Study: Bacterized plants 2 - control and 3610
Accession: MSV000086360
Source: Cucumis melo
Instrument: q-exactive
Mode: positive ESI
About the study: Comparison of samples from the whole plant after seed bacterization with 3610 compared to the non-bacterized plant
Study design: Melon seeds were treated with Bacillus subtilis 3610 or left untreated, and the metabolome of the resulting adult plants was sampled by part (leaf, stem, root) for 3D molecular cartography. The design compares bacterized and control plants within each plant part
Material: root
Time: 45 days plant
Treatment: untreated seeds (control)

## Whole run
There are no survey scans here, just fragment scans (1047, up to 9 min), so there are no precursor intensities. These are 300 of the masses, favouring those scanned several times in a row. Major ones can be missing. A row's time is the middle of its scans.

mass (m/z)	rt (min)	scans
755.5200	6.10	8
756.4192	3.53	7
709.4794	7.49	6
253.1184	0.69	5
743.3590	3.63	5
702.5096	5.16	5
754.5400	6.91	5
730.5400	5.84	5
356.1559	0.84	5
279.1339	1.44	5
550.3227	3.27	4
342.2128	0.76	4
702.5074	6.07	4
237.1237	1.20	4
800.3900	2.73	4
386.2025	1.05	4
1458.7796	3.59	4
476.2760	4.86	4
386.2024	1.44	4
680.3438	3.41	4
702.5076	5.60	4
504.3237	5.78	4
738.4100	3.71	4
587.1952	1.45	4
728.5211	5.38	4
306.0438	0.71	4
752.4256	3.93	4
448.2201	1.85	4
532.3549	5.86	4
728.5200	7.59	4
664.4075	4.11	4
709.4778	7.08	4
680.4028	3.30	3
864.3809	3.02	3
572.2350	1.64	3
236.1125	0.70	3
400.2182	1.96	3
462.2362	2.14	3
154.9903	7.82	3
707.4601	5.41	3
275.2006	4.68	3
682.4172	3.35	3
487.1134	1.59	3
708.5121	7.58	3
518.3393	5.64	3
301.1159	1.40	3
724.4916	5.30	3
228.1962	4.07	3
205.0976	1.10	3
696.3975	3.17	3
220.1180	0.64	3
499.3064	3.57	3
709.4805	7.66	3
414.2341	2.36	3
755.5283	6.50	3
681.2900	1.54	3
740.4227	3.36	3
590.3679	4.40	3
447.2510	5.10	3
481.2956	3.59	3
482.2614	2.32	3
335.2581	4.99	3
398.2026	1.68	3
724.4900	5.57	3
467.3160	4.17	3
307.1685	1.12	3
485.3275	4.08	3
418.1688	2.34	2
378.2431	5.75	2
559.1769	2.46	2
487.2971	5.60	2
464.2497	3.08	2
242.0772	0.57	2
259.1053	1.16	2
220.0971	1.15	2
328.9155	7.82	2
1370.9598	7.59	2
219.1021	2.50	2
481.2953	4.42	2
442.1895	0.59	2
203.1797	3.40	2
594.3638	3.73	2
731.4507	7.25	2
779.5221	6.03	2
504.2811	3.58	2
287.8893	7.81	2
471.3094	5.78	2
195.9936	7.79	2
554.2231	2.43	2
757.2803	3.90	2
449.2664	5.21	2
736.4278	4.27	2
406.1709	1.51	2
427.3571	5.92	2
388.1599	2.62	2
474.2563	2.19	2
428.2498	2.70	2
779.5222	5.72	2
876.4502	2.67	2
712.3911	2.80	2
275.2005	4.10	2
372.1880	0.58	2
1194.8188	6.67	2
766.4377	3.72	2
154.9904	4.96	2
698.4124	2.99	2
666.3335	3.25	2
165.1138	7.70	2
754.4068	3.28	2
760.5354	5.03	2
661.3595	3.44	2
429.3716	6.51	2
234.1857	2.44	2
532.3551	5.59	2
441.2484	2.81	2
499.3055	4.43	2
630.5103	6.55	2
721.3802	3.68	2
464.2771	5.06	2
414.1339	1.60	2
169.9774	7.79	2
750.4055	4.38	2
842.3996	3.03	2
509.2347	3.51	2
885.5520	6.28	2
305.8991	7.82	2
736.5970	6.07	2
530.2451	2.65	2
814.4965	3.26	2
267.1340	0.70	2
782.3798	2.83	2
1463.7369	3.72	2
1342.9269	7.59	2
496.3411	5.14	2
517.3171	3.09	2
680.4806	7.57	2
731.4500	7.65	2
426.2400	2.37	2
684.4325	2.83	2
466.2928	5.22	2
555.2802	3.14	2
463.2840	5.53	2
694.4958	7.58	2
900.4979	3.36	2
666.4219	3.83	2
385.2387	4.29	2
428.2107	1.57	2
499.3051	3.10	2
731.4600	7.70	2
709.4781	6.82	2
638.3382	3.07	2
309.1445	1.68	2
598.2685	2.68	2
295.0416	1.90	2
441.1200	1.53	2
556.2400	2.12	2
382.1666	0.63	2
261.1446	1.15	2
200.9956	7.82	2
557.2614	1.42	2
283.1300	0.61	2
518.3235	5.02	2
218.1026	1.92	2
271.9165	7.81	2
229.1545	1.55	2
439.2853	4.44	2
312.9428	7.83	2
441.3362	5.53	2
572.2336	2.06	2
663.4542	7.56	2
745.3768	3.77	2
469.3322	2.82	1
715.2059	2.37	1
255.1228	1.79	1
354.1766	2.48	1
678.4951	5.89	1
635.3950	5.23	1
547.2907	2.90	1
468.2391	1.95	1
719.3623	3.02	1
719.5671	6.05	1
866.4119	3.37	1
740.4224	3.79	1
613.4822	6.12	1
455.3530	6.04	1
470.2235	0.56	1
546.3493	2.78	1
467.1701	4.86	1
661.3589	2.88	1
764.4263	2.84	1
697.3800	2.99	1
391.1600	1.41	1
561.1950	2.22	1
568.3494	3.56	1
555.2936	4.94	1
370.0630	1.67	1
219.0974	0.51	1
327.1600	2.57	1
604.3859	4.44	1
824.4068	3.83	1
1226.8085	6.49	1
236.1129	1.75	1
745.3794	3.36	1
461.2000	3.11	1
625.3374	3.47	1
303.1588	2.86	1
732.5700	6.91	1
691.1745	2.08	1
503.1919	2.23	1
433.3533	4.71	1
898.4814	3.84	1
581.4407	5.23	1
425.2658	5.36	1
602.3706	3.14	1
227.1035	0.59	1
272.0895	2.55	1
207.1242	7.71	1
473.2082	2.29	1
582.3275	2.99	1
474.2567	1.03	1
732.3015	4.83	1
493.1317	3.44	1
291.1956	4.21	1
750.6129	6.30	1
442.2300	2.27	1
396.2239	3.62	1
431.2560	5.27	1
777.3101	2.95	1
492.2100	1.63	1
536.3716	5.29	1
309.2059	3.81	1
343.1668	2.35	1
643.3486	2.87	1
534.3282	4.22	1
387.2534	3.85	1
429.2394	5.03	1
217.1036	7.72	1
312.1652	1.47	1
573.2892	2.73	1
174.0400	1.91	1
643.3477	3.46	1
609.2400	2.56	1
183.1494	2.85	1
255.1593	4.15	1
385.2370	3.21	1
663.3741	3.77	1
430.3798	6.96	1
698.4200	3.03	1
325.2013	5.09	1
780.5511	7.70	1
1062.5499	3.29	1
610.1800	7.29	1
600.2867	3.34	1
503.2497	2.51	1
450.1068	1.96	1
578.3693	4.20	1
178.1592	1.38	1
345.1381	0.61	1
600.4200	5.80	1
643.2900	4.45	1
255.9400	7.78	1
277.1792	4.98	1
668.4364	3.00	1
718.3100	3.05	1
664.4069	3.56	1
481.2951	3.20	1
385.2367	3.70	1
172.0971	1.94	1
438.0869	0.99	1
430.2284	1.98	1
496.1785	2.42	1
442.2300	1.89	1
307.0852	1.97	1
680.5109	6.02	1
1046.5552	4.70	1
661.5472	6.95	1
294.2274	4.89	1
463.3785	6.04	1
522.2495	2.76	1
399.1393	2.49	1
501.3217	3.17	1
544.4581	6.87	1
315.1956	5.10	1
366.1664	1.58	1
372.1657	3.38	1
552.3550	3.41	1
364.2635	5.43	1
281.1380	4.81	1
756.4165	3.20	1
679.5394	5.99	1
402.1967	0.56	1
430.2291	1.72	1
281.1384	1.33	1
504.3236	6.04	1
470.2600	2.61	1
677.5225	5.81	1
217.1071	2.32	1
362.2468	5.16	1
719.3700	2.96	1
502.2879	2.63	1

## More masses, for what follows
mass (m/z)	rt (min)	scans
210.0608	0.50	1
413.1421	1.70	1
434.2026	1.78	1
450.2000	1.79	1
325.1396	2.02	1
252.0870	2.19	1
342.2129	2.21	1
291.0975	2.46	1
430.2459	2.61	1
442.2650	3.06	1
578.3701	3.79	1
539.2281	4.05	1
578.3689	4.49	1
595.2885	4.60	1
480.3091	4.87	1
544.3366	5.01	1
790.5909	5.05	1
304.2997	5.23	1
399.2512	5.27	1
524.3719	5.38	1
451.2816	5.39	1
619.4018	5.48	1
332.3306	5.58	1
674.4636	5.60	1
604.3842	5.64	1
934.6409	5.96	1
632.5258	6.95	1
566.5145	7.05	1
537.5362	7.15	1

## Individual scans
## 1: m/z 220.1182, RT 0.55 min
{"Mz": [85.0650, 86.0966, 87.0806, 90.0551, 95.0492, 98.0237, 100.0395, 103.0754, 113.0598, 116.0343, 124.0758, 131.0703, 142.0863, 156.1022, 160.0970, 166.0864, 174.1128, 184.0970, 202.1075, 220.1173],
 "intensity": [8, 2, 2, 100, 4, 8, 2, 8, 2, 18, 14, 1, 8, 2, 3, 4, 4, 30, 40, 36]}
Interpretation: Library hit: pantothenic acid; C9H17NO5; [M+H]+; CC(C)(CO)C(O)C(=O)NCCC(=O)O. No standard was run, so an isomer is possible.
Peaks:
- 85.0650 = C5H9O+
- 86.0966 = C5H12N+
- 87.0806 = C5H11O+
- 90.0551 = C3H8NO2+
- 95.0492 = C6H7O+
- 98.0237 = C4H4NO2+
- 100.0395 = C4H6NO2+
- 103.0754 = C5H11O2+ (*C(O)C(C)(C)CO)
- 113.0598 = C6H9O2+
- 116.0343 = C4H6NO3+ (*C(=O)NCCC(=O)O)
- 124.0758 = C7H10NO+
- 131.0703 = C6H11O3+ (*C(=O)C(O)C(C)(C)CO)
- 142.0863 = C7H12NO2+ (C2H6O3 lost)
- 156.1022 = C8H14NO2+ (CH2O2 + H2O lost)
- 160.0970 = C7H14NO3+ (*CNC(=O)C(O)C(C)(C)CO)
- 166.0864 = C9H12NO2+ (3 H2O lost)
- 174.1128 = C8H16NO3+ (CH2O2 lost)
- 184.0970 = C9H14NO3+ (2 H2O lost)
- 202.1075 = C9H16NO4+ (H2O lost)
- 220.1173 = C9H18NO5+ (precursor)

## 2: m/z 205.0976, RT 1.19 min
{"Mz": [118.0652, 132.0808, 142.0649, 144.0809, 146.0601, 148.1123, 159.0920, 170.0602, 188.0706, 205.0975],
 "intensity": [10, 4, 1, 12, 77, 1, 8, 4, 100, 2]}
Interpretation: C11H12N2O2, seen as [M+H]+. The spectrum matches Tryptophan, [nH]1cc(CC(N)C(=O)O)c2ccccc12 (MSI level 2). The isomer O=C(O)CNCc1c[nH]c2ccccc12 fits about as well.
Peaks:
- 118.0652 = C8H8N+ (C3H5NO2 lost)
- 132.0808 = C9H10N+ (C2H3NO2 lost)
- 142.0649 = C10H8N+ (CH5NO2 lost)
- 144.0809 = C10H10N+ (CH3NO2 lost)
- 146.0601 = C9H8NO+ (C2H5NO lost)
- 159.0920 = C10H11N2+ (CH2O2 lost)
- 170.0602 = C11H8NO+ (H2O + NH3 lost)
- 188.0706 = C11H10NO2+ (NH3 lost)
- 205.0975 = C11H13N2O2+ (precursor)

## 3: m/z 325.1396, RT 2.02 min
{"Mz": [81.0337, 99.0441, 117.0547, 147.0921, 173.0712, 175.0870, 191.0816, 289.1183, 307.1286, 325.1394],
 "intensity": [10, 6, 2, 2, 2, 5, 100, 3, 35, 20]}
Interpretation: Likely Quinoxalinedione + 2Methyl +, Cc1cc2[nH]c(=O)c(=O)n(CC(O)C(O)C(O)CO)c2cc1C (C15H20N2O6, [M+H]+).
Peaks:
- 81.0337 = C5H5O+
- 99.0441 = C5H7O2+
- 175.0870 = C10H11N2O+
- 191.0816 = C10H11N2O2+ (*n1c(=O)c(=O)[nH]c2cc(C)c(C)cc21)
- 307.1286 = C15H19N2O5+ (H2O lost)
- 325.1394 = C15H21N2O6+ (precursor)
Candidates for C15H20N2O6 [M+H]+, with the chance of each:
- 0.84 Quinoxalinedione + 2Methyl +, Cc1cc2[nH]c(=O)c(=O)n(CC(O)C(O)C(O)CO)c2cc1C
- 0.16 other

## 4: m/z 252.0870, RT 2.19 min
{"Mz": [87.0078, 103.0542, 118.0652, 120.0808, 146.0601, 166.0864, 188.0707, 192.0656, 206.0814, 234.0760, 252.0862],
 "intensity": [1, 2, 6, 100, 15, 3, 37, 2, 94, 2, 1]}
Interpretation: Likely n-carboxyacetyl-d-phenylalanine, O=C(O)CC(=O)NC(Cc1ccccc1)C(=O)O (C12H13NO5, [M+H]+).
Peaks:
- 118.0652 = C8H8N+
- 120.0808 = C8H10N+ phenylalanine immonium
- 146.0601 = C9H8NO+
- 188.0707 = C11H10NO2+ (CH2O2 + H2O lost)
- 206.0814 = C11H12NO3+ (CH2O2 lost)
- 252.0862 = C12H14NO5+ (precursor)
Candidates for C12H13NO5 [M+H]+, with the chance of each:
- 0.75 n-carboxyacetyl-d-phenylalanine, O=C(O)CC(=O)NC(Cc1ccccc1)C(=O)O
- 0.25 other

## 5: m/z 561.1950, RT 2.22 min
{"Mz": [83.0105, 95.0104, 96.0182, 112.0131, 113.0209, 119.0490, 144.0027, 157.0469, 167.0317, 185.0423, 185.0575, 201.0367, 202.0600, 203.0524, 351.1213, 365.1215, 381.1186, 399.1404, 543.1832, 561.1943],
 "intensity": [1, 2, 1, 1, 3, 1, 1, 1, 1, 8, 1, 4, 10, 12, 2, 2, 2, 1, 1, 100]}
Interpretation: [M+Na]+ of C26H34O12; a weak lead is COc1cc(C(OC2OC(CO)C(O)C(O)C2O)C(CO)Oc2ccc(C=CCO)cc2OC)ccc1O or something close to it.
Peaks:
- 83.0105 = C2H4NaO2+
- 95.0104 = C3H4NaO2+
- 113.0209 = C3H6NaO3+
- 119.0490 = C8H7O+
- 157.0469 = C5H10NaO4+
- 167.0317 = C6H8NaO4+
- 185.0423 = C6H10NaO5+
- 185.0575 = C10H10NaO2+
- 201.0367 = C6H10NaO6+
- 202.0600 = C10H11NaO3+•
- 203.0524 = C6H12NaO6+
- 351.1213 = C19H20NaO5+
- 381.1186 = C18H21O9+
- 399.1404 = C20H24NaO7+
- 543.1832 = C26H32NaO11+ (H2O lost)
- 561.1943 = C26H34NaO12+ (precursor)
Candidates for C26H34O12 [M+Na]+, with the chance of each:
- 0.23 COc1cc(C(OC2OC(CO)C(O)C(O)C2O)C(CO)Oc2ccc(C=CCO)cc2OC)ccc1O
- 0.10 COc1ccc(C(OC2OC(CO)C(O)C(O)C2O)C(CO)Oc2ccc(C=CCO)cc2OC)cc1O
- 0.06 Citrusin A, COc1cc(C=CCO)ccc1OC(CO)C(O)c1ccc(OC2OC(CO)C(O)C(O)C2O)c(OC)c1
- 0.05 COc1cc(C(O)C(COC2OC(CO)C(O)C(O)C2O)Oc2ccc(C=CCO)cc2OC)ccc1O
- 0.56 other

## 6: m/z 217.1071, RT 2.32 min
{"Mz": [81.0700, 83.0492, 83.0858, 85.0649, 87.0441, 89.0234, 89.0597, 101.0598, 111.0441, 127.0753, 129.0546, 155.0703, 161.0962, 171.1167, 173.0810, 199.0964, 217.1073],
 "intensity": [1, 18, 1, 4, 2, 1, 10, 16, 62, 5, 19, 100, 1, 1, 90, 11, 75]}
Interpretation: [M+H]+ of C10H16O5; best candidate, uncertain: Lactone G (AA-DEG), O=C1CCCCC(=O)OCCOCCO1.
Peaks:
- 83.0492 = C5H7O+
- 89.0597 = C4H9O2+
- 101.0598 = C5H9O2+
- 111.0441 = C6H7O2+
- 127.0753 = C7H11O2+ (C3H6O3 lost)
- 129.0546 = C6H9O3+ (C4H8O2 lost)
- 155.0703 = C8H11O3+ (C2H6O2 lost)
- 173.0810 = C8H13O4+ (C2H4O lost)
- 199.0964 = C10H15O4+ (H2O lost)
- 217.1073 = C10H17O5+ (precursor)
Candidates for C10H16O5 [M+H]+, with the chance of each:
- 0.62 Lactone G (AA-DEG), O=C1CCCCC(=O)OCCOCCO1
- 0.38 other

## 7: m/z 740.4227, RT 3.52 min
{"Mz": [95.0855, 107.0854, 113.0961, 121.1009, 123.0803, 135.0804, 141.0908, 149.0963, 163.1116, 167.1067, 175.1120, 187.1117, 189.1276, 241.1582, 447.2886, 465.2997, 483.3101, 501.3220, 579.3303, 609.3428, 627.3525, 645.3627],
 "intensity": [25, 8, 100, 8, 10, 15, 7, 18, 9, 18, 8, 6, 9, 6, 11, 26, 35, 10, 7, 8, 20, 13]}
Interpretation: Level 3: C38H58O13 | [M+NH4]+ | Arvenin II or isomer | C(CC(C)(C)OC(C)=O)C(=O)C(C)(O)C1C(O)CC2(C)C3CC=C4C(CC(OC5OC(CO)C(O)C(O)C5O)C(=O)C4(C)C)C3(C)C(=O)CC12C.
Peaks:
- 95.0855 = C7H11+
- 107.0854 = C8H11+
- 113.0961 = C7H13O+
- 121.1009 = C9H13+
- 123.0803 = C8H11O+
- 135.0804 = C9H11O+
- 149.0963 = C10H13O+
- 163.1116 = C11H15O+
- 167.1067 = C10H15O2+
- 175.1120 = C12H15O+
- 189.1276 = C13H17O+
- 483.3101 = C30H43O5+
- 501.3220 = C30H45O6+
- 645.3627 = C36H53O10+

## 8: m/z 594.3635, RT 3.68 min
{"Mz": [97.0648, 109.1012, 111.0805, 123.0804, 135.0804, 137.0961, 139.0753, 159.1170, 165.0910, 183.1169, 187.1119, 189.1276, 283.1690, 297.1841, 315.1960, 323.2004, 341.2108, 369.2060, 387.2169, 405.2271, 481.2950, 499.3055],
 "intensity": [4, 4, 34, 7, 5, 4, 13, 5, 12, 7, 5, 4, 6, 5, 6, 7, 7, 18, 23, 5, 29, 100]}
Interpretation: [M+NH4]+ of C32H48O9; a weak lead is CC(=O)OC(C)(C)C=CC(=O)C(C)(O)C1C(O)CC2(C)C3C(O)C=C4C(CC(O)C(O)C4(C)C)C3(C)C(=O)CC12C or something close to it. Likely class: Steroids and steroid derivatives.
Peaks:
- 97.0648 = C6H9O+
- 111.0805 = C7H11O+
- 123.0804 = C8H11O+
- 135.0804 = C9H11O+
- 137.0961 = C9H13O+
- 139.0753 = C8H11O2+
- 159.1170 = C12H15+
- 165.0910 = C10H13O2+
- 183.1169 = C14H15+
- 187.1119 = C13H15O+
- 189.1276 = C13H17O+
- 283.1690 = C19H23O2+
- 297.1841 = C20H25O2+
- 315.1960 = C20H27O3+
- 323.2004 = C22H27O2+
- 341.2108 = C22H29O3+
- 387.2169 = C23H31O5+
- 405.2271 = C23H33O6+
- 481.2950 = C30H41O5+
- 499.3055 = C30H43O6+
Candidates for C32H48O9 [M+NH4]+, with the chance of each:
- 0.34 CC(=O)OC(C)(C)C=CC(=O)C(C)(O)C1C(O)CC2(C)C3C(O)C=C4C(CC(O)C(O)C4(C)C)C3(C)C(=O)CC12C
- 0.05 CC(=O)OC1C(C(C)(O)C(=O)C=CC(C)(C)O)C2(C)CC(=O)C3(C)C4CC(O)C(O)C(C)(C)C4=CCC3C2(C)C1O
- 0.04 CC(=O)OC(C)(C)C=CC(=O)C(C)(O)C1C(O)CC2(C)C3CC=C(C(C)C)C(CC(=O)CO)C3(CO)C(=O)CC12C
- 0.04 CC(=O)OC1C(O)C(C(C)(O)C(=O)C=CC(C)(C)O)C2(C)CC(=O)C3(C)C4CC(O)C(O)C(C)(C)C4=CCC3C12C
- 0.53 other

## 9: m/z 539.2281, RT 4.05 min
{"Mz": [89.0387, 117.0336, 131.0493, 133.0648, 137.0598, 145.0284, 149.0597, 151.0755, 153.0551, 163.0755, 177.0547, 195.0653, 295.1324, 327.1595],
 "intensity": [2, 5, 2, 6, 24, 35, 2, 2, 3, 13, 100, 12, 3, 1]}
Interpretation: Likely Hanultarin, COc1cc(C=CC(=O)OCC(Cc2ccc(O)c(OC)c2)C(CO)Cc2ccc(O)c(OC)c2)ccc1O (C30H34O9, [M+H]+).
Peaks:
- 117.0336 = C8H5O+
- 133.0648 = C9H9O+
- 137.0598 = C8H9O2+ (*Cc1ccc(O)c(OC)c1)
- 145.0284 = C9H5O2+
- 163.0755 = C10H11O2+
- 177.0547 = C10H9O3+ feruloyl acylium
- 195.0653 = C10H11O4+ (*OC(=O)C=Cc1ccc(O)c(OC)c1)
Candidates for C30H34O9 [M+H]+, with the chance of each:
- 0.75 Hanultarin, COc1cc(C=CC(=O)OCC(Cc2ccc(O)c(OC)c2)C(CO)Cc2ccc(O)c(OC)c2)ccc1O
- 0.25 other

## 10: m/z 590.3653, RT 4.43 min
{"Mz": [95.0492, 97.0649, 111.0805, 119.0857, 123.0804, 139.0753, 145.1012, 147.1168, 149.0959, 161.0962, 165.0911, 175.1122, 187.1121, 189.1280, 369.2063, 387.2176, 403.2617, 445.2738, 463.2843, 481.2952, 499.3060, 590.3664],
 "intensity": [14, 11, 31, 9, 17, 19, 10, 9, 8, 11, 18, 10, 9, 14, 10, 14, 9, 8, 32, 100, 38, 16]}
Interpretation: [M+NH4]+ of C33H48O8; best candidate, uncertain: CCC(=O)OC(C)(C)C=CC(=O)C(C)(O)C1C(O)CC2(C)C3CC=C4C(CC(O)C(=O)C4(C)C)C3(C)C(=O)CC12C. Likely class: Steroids and steroid derivatives.
Peaks:
- 95.0492 = C6H7O+
- 97.0649 = C6H9O+
- 111.0805 = C7H11O+
- 119.0857 = C9H11+
- 123.0804 = C8H11O+
- 139.0753 = C8H11O2+
- 145.1012 = C11H13+
- 147.1168 = C11H15+
- 149.0959 = C10H13O+
- 161.0962 = C11H13O+
- 165.0911 = C10H13O2+
- 175.1122 = C12H15O+
- 187.1121 = C13H15O+
- 189.1280 = C13H17O+
- 369.2063 = C23H29O4+
- 387.2176 = C23H31O5+
- 445.2738 = C30H37O3+
- 463.2843 = C30H39O4+
- 481.2952 = C30H41O5+
- 499.3060 = C30H43O6+ (C3H9NO2 lost)
- 590.3664 = C33H52NO8+ (precursor)
Candidates for C33H48O8 [M+NH4]+, with the chance of each:
- 0.62 CCC(=O)OC(C)(C)C=CC(=O)C(C)(O)C1C(O)CC2(C)C3CC=C4C(CC(O)C(=O)C4(C)C)C3(C)C(=O)CC12C
- 0.38 other

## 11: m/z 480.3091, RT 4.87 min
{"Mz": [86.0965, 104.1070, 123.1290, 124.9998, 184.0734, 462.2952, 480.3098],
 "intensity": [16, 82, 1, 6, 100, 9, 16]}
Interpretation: Level 3: LPC 15:1 | C23H46NO7P | [M+H]+.
Peaks:
- 86.0965 = C5H12N+
- 104.1070 = C5H14NO+
- 124.9998 = C2H6O4P+
- 184.0734 = C5H15NO4P+
- 480.3098 = C23H47NO7P+ (precursor)

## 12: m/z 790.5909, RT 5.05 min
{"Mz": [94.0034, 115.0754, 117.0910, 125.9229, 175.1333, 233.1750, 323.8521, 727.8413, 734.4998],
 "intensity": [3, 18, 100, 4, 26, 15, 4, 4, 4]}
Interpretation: Likely CC(O)COC(C)COC(C)COC(C)COC(C)COC(C)COC(C)COC(C)COC(C)COC(C)COC(C)COC(C)COC(C)CO (C39H80O14, [M+NH4]+). Likely class: Organooxygen compounds.
Peaks:
- 115.0754 = C6H11O2+
- 117.0910 = C6H13O2+
- 175.1333 = C9H19O3+
- 233.1750 = C12H25O4+
Candidates for C39H80O14 [M+NH4]+, with the chance of each:
- 0.74 CC(O)COC(C)COC(C)COC(C)COC(C)COC(C)COC(C)COC(C)COC(C)COC(C)COC(C)COC(C)COC(C)CO
- 0.26 other

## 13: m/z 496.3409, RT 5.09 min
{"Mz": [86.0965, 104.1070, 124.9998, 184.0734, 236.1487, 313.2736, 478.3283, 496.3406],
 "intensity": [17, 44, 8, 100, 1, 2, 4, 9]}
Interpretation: [M+H]+ of LPC 16:0, C24H50NO7P (rule-based lipid annotation).
Peaks:
- 86.0965 = C5H12N+
- 104.1070 = C5H14NO+
- 124.9998 = C2H6O4P+
- 184.0734 = C5H15NO4P+
- 478.3283 = C24H49NO6P+ (H2O lost)
- 496.3406 = C24H51NO7P+ (precursor)

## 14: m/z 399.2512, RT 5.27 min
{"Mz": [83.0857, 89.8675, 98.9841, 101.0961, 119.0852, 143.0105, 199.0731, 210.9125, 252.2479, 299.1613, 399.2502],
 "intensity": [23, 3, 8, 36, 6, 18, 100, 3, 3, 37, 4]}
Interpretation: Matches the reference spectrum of Tri(butoxyethyl)phosphate. Formula C18H39O7P, ion [M+H]+, structure CCCCOCCOP(=O)(OCCOCCCC)OCCOCCCC.
Peaks:
- 83.0857 = C6H11+
- 98.9841 = H4O4P+
- 101.0961 = C6H13O+ (*CCOCCCC)
- 143.0105 = C2H8O5P+
- 199.0731 = C6H16O5P+
- 299.1613 = C12H28O6P+ (*OP(=O)(OCCOCCCC)OCCOCCCC)
- 399.2502 = C18H40O7P+ (precursor)

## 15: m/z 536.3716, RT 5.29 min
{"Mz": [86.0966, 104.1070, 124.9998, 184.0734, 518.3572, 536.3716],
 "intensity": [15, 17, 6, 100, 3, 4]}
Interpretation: Fragments are those of a lysophosphatidylcholine. Mass fits LPC 19:1, C27H54NO7P, as [M+H]+.
Peaks:
- 86.0966 = C5H12N+
- 104.1070 = C5H14NO+
- 124.9998 = C2H6O4P+
- 184.0734 = C5H15NO4P+
- 536.3716 = C27H55NO7P+ (precursor)

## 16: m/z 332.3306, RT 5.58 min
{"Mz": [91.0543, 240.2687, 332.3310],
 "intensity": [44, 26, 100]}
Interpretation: Benzyl-dimethyl-tetradecylammonium, CCCCCCCCCCCCCC[N+](C)(C)Cc1ccccc1 or a close isomer (C23H42N, [M]+).
Peaks:
- 91.0543 = C7H7+
- 240.2687 = C16H34N+ (C7H8 lost)
- 332.3310 = C23H42N+ (precursor)

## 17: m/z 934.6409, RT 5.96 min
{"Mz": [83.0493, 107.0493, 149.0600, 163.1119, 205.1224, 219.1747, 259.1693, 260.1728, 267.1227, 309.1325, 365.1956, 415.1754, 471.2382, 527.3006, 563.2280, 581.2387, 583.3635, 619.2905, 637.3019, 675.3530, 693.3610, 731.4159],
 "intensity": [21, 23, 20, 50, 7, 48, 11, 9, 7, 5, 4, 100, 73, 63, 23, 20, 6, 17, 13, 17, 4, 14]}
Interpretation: Likely CC(C)(C)c1cc(CCC(=O)OCC(CO)(COC(=O)CCc2cc(C(C)(C)C)c(O)c(C(C)(C)C)c2)COC(=O)CCc2cc(C(C)(C)C)c(O)c(C(C)(C)C)c2)cc(C(C)(C)C)c1O (C56H84O10, [M+NH4]+).
Peaks:
- 83.0493 = C5H7O+
- 107.0493 = C7H7O+ hydroxybenzyl
- 149.0600 = C9H9O2+
- 163.1119 = C11H15O+
- 205.1224 = C13H17O2+
- 219.1747 = C15H23O+ (*Cc1cc(C(C)(C)C)c(O)c(C(C)(C)C)c1)
- 259.1693 = C17H23O2+
- 267.1227 = C14H19O5+
- 309.1325 = C16H21O6+
- 365.1956 = C20H29O6+
- 415.1754 = C23H27O7+
- 471.2382 = C27H35O7+
- 527.3006 = C31H43O7+
- 581.2387 = C32H37O10+
- 583.3635 = C35H51O7+
- 637.3019 = C36H45O10+
- 693.3610 = C40H53O10+
Candidates for C56H84O10 [M+NH4]+, with the chance of each:
- 0.74 CC(C)(C)c1cc(CCC(=O)OCC(CO)(COC(=O)CCc2cc(C(C)(C)C)c(O)c(C(C)(C)C)c2)COC(=O)CCc2cc(C(C)(C)C)c(O)c(C(C)(C)C)c2)cc(C(C)(C)C)c1O
- 0.26 other

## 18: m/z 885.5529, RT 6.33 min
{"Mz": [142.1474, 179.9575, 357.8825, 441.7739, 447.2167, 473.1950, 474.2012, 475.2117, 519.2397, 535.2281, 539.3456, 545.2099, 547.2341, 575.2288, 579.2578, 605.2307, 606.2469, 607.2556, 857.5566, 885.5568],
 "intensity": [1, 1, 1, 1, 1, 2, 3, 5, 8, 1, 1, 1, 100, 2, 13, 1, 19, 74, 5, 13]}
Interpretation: [M+H]+ of C55H72N4O6; a weak lead is Pheophytin-b, C=Cc1c(C)c2cc3nc(c4c5[nH]c(cc6nc(cc1[nH]2)C(C=O)=C6CC)c(C)c5C(=O)C4C(=O)OC)C(CCC(=O)OCC=C(C)CCCC(C)CCCC(C)CCCC(C)C)C3C or something close to it. Likely class: Tetrapyrroles and derivatives.
Peaks:
- 519.2397 = C32H31N4O3+
- 547.2341 = C33H31N4O4+
- 579.2578 = C34H35N4O5+
- 606.2469 = C35H34N4O6+•
- 607.2556 = C35H35N4O6+
- 857.5566 = C54H73N4O5+ (CO lost)
- 885.5568 = C55H73N4O6+ (precursor)

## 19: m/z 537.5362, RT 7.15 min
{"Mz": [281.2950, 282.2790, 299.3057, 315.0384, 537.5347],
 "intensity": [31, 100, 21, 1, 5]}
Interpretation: Likely N-[2-(hexadecanoylamino)ethyl]hexadecanamide, CCCCCCCCCCCCCCCC(=O)NCCNC(=O)CCCCCCCCCCCCCCC or a close isomer (C34H68N2O2, [M+H]+).
Peaks:
- 281.2950 = C18H37N2+
- 282.2790 = C18H36NO+
- 299.3057 = C18H39N2O+
- 537.5347 = C34H69N2O2+ (precursor)

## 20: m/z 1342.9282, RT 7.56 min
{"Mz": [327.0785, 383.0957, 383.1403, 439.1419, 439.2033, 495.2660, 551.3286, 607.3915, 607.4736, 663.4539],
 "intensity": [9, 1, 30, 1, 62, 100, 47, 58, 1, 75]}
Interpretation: [2M+NH4]+ of C42H63O4P; best candidate, uncertain: Tris(2,4-di-tert-butylphenyl)phosphate, CC(C)(C)c1ccc(OP(=O)(Oc2ccc(C(C)(C)C)cc2C(C)(C)C)Oc2ccc(C(C)(C)C)cc2C(C)(C)C)c(C(C)(C)C)c1. Another ion of the same compound would help confirm this.
Peaks:
- 327.0785 = C18H16O4P+

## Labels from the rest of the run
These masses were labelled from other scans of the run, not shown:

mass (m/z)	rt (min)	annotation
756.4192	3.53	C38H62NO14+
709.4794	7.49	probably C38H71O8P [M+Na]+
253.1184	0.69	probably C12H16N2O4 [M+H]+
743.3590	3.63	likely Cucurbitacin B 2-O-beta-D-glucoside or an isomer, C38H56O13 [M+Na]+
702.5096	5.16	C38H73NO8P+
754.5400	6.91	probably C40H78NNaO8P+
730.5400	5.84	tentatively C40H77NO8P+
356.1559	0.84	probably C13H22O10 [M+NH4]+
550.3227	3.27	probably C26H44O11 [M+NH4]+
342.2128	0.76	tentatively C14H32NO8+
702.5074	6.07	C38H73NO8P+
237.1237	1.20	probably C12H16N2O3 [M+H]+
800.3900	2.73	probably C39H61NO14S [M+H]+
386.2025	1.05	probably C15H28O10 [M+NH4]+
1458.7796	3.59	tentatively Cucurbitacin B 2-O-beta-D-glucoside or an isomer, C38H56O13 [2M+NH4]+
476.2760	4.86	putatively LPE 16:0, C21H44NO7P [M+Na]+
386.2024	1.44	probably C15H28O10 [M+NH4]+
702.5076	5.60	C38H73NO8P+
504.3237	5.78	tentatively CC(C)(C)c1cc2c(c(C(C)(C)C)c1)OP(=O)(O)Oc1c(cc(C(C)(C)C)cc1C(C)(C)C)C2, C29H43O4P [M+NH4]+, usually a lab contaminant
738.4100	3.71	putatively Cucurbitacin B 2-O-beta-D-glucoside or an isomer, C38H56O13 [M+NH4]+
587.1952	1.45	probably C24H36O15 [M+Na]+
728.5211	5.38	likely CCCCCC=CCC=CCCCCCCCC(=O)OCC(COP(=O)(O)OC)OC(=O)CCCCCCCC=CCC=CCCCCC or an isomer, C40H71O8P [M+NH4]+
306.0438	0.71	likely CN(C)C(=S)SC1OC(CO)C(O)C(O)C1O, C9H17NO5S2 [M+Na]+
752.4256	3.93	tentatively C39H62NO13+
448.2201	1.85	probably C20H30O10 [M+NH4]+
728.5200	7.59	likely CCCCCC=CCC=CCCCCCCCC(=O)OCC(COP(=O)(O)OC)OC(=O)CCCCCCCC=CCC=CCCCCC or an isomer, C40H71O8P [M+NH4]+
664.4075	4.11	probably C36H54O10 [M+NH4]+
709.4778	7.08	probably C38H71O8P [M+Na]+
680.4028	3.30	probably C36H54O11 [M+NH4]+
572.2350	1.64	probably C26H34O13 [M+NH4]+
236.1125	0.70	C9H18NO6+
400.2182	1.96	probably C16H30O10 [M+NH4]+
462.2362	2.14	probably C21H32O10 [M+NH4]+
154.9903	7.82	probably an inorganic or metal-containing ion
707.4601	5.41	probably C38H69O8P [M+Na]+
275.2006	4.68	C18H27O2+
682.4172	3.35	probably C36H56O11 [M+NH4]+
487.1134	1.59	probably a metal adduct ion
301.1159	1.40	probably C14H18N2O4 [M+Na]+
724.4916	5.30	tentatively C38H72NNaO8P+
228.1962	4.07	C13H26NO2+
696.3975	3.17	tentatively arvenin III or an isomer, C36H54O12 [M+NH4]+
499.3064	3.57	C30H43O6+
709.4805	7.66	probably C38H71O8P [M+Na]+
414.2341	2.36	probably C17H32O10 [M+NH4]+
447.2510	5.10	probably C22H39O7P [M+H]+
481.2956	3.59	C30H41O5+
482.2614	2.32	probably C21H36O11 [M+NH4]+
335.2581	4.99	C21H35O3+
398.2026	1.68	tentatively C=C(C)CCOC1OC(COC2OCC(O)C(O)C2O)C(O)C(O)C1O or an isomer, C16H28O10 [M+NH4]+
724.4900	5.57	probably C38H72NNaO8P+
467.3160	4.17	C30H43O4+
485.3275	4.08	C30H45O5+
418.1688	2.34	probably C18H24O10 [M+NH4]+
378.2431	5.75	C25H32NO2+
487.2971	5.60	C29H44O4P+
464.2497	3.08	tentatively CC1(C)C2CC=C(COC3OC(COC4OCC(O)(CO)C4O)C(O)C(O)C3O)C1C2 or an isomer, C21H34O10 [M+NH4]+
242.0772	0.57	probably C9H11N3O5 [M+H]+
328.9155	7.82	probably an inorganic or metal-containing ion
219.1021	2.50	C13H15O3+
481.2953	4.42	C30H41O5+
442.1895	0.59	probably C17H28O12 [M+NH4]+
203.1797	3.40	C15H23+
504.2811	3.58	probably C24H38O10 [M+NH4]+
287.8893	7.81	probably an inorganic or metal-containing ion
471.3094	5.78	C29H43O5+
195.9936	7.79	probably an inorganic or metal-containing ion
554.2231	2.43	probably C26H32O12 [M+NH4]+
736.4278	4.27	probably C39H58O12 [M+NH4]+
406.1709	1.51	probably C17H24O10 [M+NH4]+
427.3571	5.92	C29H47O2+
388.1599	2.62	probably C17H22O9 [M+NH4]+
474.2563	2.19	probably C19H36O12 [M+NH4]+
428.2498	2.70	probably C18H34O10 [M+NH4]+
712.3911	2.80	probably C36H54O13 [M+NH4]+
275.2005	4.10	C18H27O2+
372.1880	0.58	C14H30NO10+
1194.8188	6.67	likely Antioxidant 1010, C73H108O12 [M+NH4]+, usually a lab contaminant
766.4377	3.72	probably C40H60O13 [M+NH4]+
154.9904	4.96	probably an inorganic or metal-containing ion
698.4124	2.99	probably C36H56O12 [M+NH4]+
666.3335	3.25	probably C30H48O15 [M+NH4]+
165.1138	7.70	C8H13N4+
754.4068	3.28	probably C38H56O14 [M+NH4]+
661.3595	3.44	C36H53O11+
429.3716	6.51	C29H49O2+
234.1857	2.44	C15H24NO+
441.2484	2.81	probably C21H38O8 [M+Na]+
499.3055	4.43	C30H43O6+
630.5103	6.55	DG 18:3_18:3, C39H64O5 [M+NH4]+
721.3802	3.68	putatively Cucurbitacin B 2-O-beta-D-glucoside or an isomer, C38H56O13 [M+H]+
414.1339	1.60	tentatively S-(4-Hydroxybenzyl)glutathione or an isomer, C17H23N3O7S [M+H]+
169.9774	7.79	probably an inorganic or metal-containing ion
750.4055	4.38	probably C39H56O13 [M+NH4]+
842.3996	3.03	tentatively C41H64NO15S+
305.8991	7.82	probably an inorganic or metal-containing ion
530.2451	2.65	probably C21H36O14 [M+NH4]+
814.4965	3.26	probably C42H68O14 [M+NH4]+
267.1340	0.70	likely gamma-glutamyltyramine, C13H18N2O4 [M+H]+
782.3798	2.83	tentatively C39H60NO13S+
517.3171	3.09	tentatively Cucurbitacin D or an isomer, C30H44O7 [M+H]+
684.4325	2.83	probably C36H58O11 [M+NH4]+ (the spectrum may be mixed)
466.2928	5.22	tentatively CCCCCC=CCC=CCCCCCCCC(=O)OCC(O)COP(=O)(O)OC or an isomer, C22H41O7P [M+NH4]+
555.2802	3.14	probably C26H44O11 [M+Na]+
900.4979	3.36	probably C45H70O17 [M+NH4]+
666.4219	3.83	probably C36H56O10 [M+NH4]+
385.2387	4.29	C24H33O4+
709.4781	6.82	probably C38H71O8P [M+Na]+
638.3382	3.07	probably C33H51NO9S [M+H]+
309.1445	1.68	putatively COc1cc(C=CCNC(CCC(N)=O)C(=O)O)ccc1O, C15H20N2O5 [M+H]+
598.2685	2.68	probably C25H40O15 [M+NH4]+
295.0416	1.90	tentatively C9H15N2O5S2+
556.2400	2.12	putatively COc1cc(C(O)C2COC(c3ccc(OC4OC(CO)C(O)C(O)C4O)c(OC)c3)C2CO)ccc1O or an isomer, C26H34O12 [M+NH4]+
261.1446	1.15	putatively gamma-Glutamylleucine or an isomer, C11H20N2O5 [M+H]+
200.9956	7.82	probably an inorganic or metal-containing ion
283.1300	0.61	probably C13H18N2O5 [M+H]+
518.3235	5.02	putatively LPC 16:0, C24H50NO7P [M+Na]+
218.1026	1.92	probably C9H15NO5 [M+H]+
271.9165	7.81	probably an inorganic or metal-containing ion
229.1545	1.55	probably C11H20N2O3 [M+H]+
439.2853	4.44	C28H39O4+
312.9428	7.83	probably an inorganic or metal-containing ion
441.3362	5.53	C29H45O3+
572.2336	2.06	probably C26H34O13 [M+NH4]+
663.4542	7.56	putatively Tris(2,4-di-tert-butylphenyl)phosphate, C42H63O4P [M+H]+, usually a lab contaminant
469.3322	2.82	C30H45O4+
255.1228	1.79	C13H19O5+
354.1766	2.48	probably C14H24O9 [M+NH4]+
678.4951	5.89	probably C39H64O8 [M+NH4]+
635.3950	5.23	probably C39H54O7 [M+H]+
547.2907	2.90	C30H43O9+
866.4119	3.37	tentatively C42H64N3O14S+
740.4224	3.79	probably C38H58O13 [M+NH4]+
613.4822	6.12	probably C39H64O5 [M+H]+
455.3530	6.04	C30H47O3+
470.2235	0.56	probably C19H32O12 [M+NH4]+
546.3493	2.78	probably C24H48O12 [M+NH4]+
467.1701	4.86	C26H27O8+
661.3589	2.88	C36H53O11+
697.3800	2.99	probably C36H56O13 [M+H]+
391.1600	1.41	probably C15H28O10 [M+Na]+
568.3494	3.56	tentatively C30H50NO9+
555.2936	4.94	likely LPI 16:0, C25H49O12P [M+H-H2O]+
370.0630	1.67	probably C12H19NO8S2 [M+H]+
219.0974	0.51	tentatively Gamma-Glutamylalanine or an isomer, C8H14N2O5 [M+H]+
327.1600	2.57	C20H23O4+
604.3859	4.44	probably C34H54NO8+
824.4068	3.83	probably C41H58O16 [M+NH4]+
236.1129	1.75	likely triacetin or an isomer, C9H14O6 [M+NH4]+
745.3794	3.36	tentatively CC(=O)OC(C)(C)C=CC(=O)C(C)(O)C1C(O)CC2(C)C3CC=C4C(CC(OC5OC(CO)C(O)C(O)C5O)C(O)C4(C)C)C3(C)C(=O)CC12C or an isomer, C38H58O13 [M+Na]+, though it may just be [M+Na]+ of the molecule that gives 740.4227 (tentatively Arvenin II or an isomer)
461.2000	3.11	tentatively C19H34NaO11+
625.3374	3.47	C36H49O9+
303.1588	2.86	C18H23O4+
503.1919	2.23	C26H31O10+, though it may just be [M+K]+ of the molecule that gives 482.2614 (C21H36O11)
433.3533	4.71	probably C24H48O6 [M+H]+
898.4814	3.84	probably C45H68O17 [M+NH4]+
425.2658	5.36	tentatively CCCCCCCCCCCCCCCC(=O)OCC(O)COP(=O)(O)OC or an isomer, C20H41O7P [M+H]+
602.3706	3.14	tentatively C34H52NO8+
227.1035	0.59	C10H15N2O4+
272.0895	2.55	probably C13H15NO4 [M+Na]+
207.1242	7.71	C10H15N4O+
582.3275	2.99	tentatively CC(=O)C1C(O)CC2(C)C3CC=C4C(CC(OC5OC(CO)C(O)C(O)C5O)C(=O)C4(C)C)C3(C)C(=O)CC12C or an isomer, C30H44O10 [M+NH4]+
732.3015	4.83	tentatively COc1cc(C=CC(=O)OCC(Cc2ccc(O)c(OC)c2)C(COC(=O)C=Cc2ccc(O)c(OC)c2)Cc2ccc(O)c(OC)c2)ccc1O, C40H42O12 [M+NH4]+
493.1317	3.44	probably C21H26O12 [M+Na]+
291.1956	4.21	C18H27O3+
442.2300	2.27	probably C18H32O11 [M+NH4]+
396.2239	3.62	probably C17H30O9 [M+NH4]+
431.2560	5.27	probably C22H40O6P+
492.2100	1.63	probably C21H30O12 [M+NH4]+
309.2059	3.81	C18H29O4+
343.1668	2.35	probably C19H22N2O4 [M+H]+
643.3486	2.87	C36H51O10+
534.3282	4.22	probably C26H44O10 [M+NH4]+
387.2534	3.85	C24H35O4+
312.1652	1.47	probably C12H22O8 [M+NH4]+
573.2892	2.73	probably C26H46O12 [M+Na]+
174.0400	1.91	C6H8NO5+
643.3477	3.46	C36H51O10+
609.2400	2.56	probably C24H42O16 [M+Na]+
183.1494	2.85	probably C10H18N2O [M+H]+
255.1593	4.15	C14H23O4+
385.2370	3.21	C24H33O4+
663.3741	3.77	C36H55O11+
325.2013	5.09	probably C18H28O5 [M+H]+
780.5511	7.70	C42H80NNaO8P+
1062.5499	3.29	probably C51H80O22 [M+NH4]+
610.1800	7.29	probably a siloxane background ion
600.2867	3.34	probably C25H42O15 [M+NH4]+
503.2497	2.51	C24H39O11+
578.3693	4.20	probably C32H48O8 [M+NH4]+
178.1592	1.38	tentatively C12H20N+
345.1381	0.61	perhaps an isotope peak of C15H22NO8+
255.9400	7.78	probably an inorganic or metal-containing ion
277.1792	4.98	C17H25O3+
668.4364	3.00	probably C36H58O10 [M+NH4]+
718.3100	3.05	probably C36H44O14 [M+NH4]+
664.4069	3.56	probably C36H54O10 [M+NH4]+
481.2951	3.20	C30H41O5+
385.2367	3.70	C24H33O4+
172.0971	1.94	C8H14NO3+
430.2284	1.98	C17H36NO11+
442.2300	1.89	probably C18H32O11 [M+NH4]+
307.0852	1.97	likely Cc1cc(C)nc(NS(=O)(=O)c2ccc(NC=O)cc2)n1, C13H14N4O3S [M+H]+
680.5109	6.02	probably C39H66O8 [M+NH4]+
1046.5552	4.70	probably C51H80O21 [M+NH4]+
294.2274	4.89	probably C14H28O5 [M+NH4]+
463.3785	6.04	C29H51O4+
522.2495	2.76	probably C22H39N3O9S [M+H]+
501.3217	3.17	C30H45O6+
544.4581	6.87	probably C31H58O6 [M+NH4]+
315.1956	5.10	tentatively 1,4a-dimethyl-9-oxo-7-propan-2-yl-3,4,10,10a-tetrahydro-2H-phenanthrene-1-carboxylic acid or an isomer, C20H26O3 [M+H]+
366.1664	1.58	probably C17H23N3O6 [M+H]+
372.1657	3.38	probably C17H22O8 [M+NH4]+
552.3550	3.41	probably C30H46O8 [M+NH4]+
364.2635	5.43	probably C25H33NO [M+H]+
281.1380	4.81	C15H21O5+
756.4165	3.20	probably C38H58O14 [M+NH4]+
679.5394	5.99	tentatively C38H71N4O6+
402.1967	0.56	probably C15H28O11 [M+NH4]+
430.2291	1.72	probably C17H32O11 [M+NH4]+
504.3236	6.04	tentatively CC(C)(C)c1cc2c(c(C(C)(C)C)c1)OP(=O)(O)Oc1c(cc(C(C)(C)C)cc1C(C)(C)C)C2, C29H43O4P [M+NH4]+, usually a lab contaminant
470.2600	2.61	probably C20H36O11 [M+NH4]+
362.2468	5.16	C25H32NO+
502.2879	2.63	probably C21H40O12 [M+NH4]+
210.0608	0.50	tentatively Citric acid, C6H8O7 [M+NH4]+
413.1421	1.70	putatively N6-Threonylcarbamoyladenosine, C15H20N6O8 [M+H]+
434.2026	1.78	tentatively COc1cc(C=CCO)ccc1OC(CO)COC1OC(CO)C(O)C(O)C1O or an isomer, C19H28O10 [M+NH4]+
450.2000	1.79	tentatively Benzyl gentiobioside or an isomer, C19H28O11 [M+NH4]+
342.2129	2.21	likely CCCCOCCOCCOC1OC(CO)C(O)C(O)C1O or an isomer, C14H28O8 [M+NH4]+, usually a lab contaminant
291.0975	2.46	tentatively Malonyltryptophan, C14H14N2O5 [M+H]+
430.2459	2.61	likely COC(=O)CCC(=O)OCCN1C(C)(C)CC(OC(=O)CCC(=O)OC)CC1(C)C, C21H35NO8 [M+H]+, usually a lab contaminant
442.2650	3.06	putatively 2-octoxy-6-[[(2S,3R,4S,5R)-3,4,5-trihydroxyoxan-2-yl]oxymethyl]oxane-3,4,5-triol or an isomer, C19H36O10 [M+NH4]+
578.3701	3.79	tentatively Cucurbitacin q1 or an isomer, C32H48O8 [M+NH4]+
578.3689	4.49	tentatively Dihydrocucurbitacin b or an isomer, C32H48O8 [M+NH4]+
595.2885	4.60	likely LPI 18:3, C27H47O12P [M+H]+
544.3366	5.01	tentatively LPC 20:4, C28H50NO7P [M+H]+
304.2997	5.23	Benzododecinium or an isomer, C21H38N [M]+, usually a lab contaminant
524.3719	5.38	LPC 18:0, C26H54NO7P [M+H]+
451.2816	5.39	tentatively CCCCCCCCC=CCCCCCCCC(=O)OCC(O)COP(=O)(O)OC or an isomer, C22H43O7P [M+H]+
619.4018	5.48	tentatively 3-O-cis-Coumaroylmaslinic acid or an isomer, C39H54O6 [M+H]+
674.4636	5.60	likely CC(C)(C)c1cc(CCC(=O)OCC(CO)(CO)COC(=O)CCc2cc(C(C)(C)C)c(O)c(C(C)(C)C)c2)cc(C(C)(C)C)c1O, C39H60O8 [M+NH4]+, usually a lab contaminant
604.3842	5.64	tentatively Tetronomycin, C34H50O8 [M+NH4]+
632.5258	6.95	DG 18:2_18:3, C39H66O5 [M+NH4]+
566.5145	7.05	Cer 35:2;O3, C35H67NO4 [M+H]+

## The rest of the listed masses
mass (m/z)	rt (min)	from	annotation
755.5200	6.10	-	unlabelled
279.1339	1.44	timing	probably [M+H]+ of the molecule that gives 301.1159 (C14H18N2O4)
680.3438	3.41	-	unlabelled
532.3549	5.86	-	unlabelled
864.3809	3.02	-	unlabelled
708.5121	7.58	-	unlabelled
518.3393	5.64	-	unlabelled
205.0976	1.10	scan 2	putatively Tryptophan or an isomer, C11H12N2O2 [M+H]+
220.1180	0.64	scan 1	putatively pantothenic acid, C9H17NO5 [M+H]+
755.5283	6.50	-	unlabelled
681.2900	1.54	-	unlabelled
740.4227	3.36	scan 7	tentatively Arvenin II or an isomer, C38H58O13 [M+NH4]+
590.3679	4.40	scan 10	tentatively CCC(=O)OC(C)(C)C=CC(=O)C(C)(O)C1C(O)CC2(C)C3CC=C4C(CC(O)C(=O)C4(C)C)C3(C)C(=O)CC12C, C33H48O8 [M+NH4]+
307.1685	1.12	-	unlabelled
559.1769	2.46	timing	probably [M+Na]+ of the molecule that gives 554.2231 (C26H32O12)
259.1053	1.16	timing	probably [M+Na]+ of the molecule that gives 237.1237 (C12H16N2O3)
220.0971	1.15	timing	probably [M+H-NH3]+ of the molecule that gives 237.1237 (C12H16N2O3)
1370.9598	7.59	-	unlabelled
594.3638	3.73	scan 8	tentatively CC(=O)OC(C)(C)C=CC(=O)C(C)(O)C1C(O)CC2(C)C3C(O)C=C4C(CC(O)C(O)C4(C)C)C3(C)C(=O)CC12C or an isomer, C32H48O9 [M+NH4]+
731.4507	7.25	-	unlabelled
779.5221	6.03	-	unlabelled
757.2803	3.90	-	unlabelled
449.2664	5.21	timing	probably [M+H]+ of the molecule that gives 466.2928 (tentatively CCCCCC=CCC=CCCCCCCCC(=O)OCC(O)COP(=O)(O)OC or an isomer)
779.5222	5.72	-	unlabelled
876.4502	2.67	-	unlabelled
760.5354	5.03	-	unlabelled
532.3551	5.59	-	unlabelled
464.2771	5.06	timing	probably [M+NH4]+ of the molecule that gives 447.2510 (C22H39O7P)
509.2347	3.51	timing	probably [M+Na]+ of the molecule that gives 504.2811 (C24H38O10)
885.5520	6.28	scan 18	tentatively Pheophytin-b or an isomer, C55H72N4O6 [M+H]+
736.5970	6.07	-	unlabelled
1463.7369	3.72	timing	probably [2M+Na]+ of the molecule that gives 721.3802 (putatively Cucurbitacin B 2-O-beta-D-glucoside or an isomer)
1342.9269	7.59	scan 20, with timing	probably [2M+NH4]+ of the molecule that gives 663.4542 (putatively Tris(2,4-di-tert-butylphenyl)phosphate), usually a lab contaminant
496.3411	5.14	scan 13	LPC 16:0, C24H50NO7P [M+H]+
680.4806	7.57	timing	probably [M+NH4]+ of the molecule that gives 663.4542 (putatively Tris(2,4-di-tert-butylphenyl)phosphate), usually a lab contaminant
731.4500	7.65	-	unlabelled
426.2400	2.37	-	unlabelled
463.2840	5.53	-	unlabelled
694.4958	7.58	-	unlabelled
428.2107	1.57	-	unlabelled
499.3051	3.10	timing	probably [M+H-H2O]+ of the molecule that gives 517.3171 (tentatively Cucurbitacin D or an isomer)
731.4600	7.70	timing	probably [M+2Na-H]+ of the molecule that gives 709.4805 (C38H71O8P)
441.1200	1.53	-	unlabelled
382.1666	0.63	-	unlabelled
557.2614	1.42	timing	probably [2M+H]+ of the molecule that gives 301.1159 (C14H18N2O4)
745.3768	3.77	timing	probably [M+Na]+ of the molecule that gives 740.4224 (C38H58O13)
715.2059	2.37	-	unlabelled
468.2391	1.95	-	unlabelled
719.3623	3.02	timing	probably [M+Na]+ of the molecule that gives 697.3800 (C36H56O13)
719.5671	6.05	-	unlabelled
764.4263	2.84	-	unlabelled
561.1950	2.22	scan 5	tentatively COc1cc(C(OC2OC(CO)C(O)C(O)C2O)C(CO)Oc2ccc(C=CCO)cc2OC)ccc1O or an isomer, C26H34O12 [M+Na]+
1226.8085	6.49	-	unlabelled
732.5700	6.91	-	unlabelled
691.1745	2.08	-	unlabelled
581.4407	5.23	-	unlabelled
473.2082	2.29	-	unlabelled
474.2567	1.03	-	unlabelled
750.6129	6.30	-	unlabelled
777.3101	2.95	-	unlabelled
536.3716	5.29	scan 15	LPC 19:1, C27H54NO7P [M+H]+
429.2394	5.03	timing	probably [M+H-H2O]+ of the molecule that gives 447.2510 (C22H39O7P)
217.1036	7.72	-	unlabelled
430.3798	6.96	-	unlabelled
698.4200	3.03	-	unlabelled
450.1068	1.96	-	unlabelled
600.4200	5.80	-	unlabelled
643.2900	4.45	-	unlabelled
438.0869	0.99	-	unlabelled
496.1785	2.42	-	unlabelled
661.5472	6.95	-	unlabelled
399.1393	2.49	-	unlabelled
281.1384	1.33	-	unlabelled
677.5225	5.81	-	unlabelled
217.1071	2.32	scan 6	tentatively Lactone G (AA-DEG), C10H16O5 [M+H]+, usually a lab contaminant
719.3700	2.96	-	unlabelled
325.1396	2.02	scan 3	likely Quinoxalinedione + 2Methyl +, C15H20N2O6 [M+H]+
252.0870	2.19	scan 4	likely n-carboxyacetyl-d-phenylalanine, C12H13NO5 [M+H]+
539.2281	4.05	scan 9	likely Hanultarin, C30H34O9 [M+H]+
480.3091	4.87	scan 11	LPC 15:1, C23H46NO7P [M+H]+
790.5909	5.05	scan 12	likely CC(O)COC(C)COC(C)COC(C)COC(C)COC(C)COC(C)COC(C)COC(C)COC(C)COC(C)COC(C)COC(C)CO, C39H80O14 [M+NH4]+, usually a lab contaminant
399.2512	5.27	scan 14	putatively Tri(butoxyethyl)phosphate, C18H39O7P [M+H]+, usually a lab contaminant
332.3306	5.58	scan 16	Benzyl-dimethyl-tetradecylammonium or an isomer, C23H42N [M]+, usually a lab contaminant
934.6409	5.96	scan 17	likely CC(C)(C)c1cc(CCC(=O)OCC(CO)(COC(=O)CCc2cc(C(C)(C)C)c(O)c(C(C)(C)C)c2)COC(=O)CCc2cc(C(C)(C)C)c(O)c(C(C)(C)C)c2)cc(C(C)(C)C)c1O, C56H84O10 [M+NH4]+, usually a lab contaminant
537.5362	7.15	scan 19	likely N-[2-(hexadecanoylamino)ethyl]hexadecanamide or an isomer, C34H68N2O2 [M+H]+, usually a lab contaminant

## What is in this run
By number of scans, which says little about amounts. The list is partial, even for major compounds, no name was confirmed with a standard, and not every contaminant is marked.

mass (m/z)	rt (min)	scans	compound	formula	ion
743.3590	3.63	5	likely Cucurbitacin B 2-O-beta-D-glucoside or an isomer	C38H56O13	[M+Na]+
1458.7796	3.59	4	tentatively Cucurbitacin B 2-O-beta-D-glucoside or an isomer	C38H56O13	[2M+NH4]+
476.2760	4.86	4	putatively LPE 16:0	C21H44NO7P	[M+Na]+
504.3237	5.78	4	tentatively CC(C)(C)c1cc2c(c(C(C)(C)C)c1)OP(=O)(O)Oc1c(cc(C(C)(C)C)cc1C(C)(C)C)C2, usually a lab contaminant	C29H43O4P	[M+NH4]+
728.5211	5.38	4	likely CCCCCC=CCC=CCCCCCCCC(=O)OCC(COP(=O)(O)OC)OC(=O)CCCCCCCC=CCC=CCCCCC or an isomer	C40H71O8P	[M+NH4]+
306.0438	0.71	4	likely CN(C)C(=S)SC1OC(CO)C(O)C(O)C1O	C9H17NO5S2	[M+Na]+
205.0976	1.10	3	putatively Tryptophan or an isomer	C11H12N2O2	[M+H]+
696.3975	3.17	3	tentatively arvenin III or an isomer	C36H54O12	[M+NH4]+
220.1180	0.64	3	putatively pantothenic acid	C9H17NO5	[M+H]+
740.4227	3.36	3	tentatively Arvenin II or an isomer	C38H58O13	[M+NH4]+
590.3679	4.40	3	tentatively CCC(=O)OC(C)(C)C=CC(=O)C(C)(O)C1C(O)CC2(C)C3CC=C4C(CC(O)C(=O)C4(C)C)C3(C)C(=O)CC12C	C33H48O8	[M+NH4]+
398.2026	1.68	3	tentatively C=C(C)CCOC1OC(COC2OCC(O)C(O)C2O)C(O)C(O)C1O or an isomer	C16H28O10	[M+NH4]+
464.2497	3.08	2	tentatively CC1(C)C2CC=C(COC3OC(COC4OCC(O)(CO)C4O)C(O)C(O)C3O)C1C2 or an isomer	C21H34O10	[M+NH4]+
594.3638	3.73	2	tentatively CC(=O)OC(C)(C)C=CC(=O)C(C)(O)C1C(O)CC2(C)C3C(O)C=C4C(CC(O)C(O)C4(C)C)C3(C)C(=O)CC12C or an isomer	C32H48O9	[M+NH4]+
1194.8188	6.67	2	likely Antioxidant 1010, usually a lab contaminant	C73H108O12	[M+NH4]+
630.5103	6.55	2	DG 18:3_18:3	C39H64O5	[M+NH4]+
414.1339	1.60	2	tentatively S-(4-Hydroxybenzyl)glutathione or an isomer	C17H23N3O7S	[M+H]+
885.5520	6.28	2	tentatively Pheophytin-b or an isomer	C55H72N4O6	[M+H]+
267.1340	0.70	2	likely gamma-glutamyltyramine	C13H18N2O4	[M+H]+
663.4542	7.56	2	putatively Tris(2,4-di-tert-butylphenyl)phosphate, usually a lab contaminant	C42H63O4P	[M+H]+
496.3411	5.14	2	LPC 16:0	C24H50NO7P	[M+H]+
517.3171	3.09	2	tentatively Cucurbitacin D or an isomer	C30H44O7	[M+H]+
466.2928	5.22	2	tentatively CCCCCC=CCC=CCCCCCCCC(=O)OCC(O)COP(=O)(O)OC or an isomer	C22H41O7P	[M+NH4]+
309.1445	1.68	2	putatively COc1cc(C=CCNC(CCC(N)=O)C(=O)O)ccc1O	C15H20N2O5	[M+H]+
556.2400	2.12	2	putatively COc1cc(C(O)C2COC(c3ccc(OC4OC(CO)C(O)C(O)C4O)c(OC)c3)C2CO)ccc1O or an isomer	C26H34O12	[M+NH4]+
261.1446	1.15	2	putatively gamma-Glutamylleucine or an isomer	C11H20N2O5	[M+H]+
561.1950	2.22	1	tentatively COc1cc(C(OC2OC(CO)C(O)C(O)C2O)C(CO)Oc2ccc(C=CCO)cc2OC)ccc1O or an isomer	C26H34O12	[M+Na]+
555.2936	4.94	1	likely LPI 16:0	C25H49O12P	[M+H-H2O]+
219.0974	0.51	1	tentatively Gamma-Glutamylalanine or an isomer	C8H14N2O5	[M+H]+
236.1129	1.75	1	likely triacetin or an isomer	C9H14O6	[M+NH4]+
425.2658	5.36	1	tentatively CCCCCCCCCCCCCCCC(=O)OCC(O)COP(=O)(O)OC or an isomer	C20H41O7P	[M+H]+
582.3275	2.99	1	tentatively CC(=O)C1C(O)CC2(C)C3CC=C4C(CC(OC5OC(CO)C(O)C(O)C5O)C(=O)C4(C)C)C3(C)C(=O)CC12C or an isomer	C30H44O10	[M+NH4]+
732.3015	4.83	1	tentatively COc1cc(C=CC(=O)OCC(Cc2ccc(O)c(OC)c2)C(COC(=O)C=Cc2ccc(O)c(OC)c2)Cc2ccc(O)c(OC)c2)ccc1O	C40H42O12	[M+NH4]+
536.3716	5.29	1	LPC 19:1	C27H54NO7P	[M+H]+
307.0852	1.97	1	likely Cc1cc(C)nc(NS(=O)(=O)c2ccc(NC=O)cc2)n1	C13H14N4O3S	[M+H]+
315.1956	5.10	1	tentatively 1,4a-dimethyl-9-oxo-7-propan-2-yl-3,4,10,10a-tetrahydro-2H-phenanthrene-1-carboxylic acid or an isomer	C20H26O3	[M+H]+
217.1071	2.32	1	tentatively Lactone G (AA-DEG), usually a lab contaminant	C10H16O5	[M+H]+
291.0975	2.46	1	tentatively Malonyltryptophan	C14H14N2O5	[M+H]+
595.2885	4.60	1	likely LPI 18:3	C27H47O12P	[M+H]+
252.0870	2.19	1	likely n-carboxyacetyl-d-phenylalanine	C12H13NO5	[M+H]+
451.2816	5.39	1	tentatively CCCCCCCCC=CCCCCCCCC(=O)OCC(O)COP(=O)(O)OC or an isomer	C22H43O7P	[M+H]+
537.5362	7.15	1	likely N-[2-(hexadecanoylamino)ethyl]hexadecanamide or an isomer, usually a lab contaminant	C34H68N2O2	[M+H]+
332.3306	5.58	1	Benzyl-dimethyl-tetradecylammonium or an isomer, usually a lab contaminant	C23H42N	[M]+
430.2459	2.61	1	likely COC(=O)CCC(=O)OCCN1C(C)(C)CC(OC(=O)CCC(=O)OC)CC1(C)C, usually a lab contaminant	C21H35NO8	[M+H]+
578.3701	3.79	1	tentatively Cucurbitacin q1 or an isomer	C32H48O8	[M+NH4]+
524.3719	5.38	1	LPC 18:0	C26H54NO7P	[M+H]+
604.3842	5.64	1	tentatively Tetronomycin	C34H50O8	[M+NH4]+
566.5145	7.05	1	Cer 35:2;O3	C35H67NO4	[M+H]+
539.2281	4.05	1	likely Hanultarin	C30H34O9	[M+H]+
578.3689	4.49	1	tentatively Dihydrocucurbitacin b or an isomer	C32H48O8	[M+NH4]+
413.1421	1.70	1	putatively N6-Threonylcarbamoyladenosine	C15H20N6O8	[M+H]+
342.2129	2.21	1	likely CCCCOCCOCCOC1OC(CO)C(O)C(O)C1O or an isomer, usually a lab contaminant	C14H28O8	[M+NH4]+
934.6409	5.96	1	likely CC(C)(C)c1cc(CCC(=O)OCC(CO)(COC(=O)CCc2cc(C(C)(C)C)c(O)c(C(C)(C)C)c2)COC(=O)CCc2cc(C(C)(C)C)c(O)c(C(C)(C)C)c2)cc(C(C)(C)C)c1O, usually a lab contaminant	C56H84O10	[M+NH4]+
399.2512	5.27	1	putatively Tri(butoxyethyl)phosphate, usually a lab contaminant	C18H39O7P	[M+H]+
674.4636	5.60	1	likely CC(C)(C)c1cc(CCC(=O)OCC(CO)(CO)COC(=O)CCc2cc(C(C)(C)C)c(O)c(C(C)(C)C)c2)cc(C(C)(C)C)c1O, usually a lab contaminant	C39H60O8	[M+NH4]+
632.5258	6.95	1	DG 18:2_18:3	C39H66O5	[M+NH4]+
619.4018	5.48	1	tentatively 3-O-cis-Coumaroylmaslinic acid or an isomer	C39H54O6	[M+H]+
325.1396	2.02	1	likely Quinoxalinedione + 2Methyl +	C15H20N2O6	[M+H]+
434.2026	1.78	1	tentatively COc1cc(C=CCO)ccc1OC(CO)COC1OC(CO)C(O)C(O)C1O or an isomer	C19H28O10	[M+NH4]+
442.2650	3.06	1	putatively 2-octoxy-6-[[(2S,3R,4S,5R)-3,4,5-trihydroxyoxan-2-yl]oxymethyl]oxane-3,4,5-triol or an isomer	C19H36O10	[M+NH4]+
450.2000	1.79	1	tentatively Benzyl gentiobioside or an isomer	C19H28O11	[M+NH4]+
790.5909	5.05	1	likely CC(O)COC(C)COC(C)COC(C)COC(C)COC(C)COC(C)COC(C)COC(C)COC(C)COC(C)COC(C)COC(C)CO, usually a lab contaminant	C39H80O14	[M+NH4]+
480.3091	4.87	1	LPC 15:1	C23H46NO7P	[M+H]+
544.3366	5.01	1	tentatively LPC 20:4	C28H50NO7P	[M+H]+
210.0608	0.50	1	tentatively Citric acid	C6H8O7	[M+NH4]+
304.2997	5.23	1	Benzododecinium or an isomer, usually a lab contaminant	C21H38N	[M]+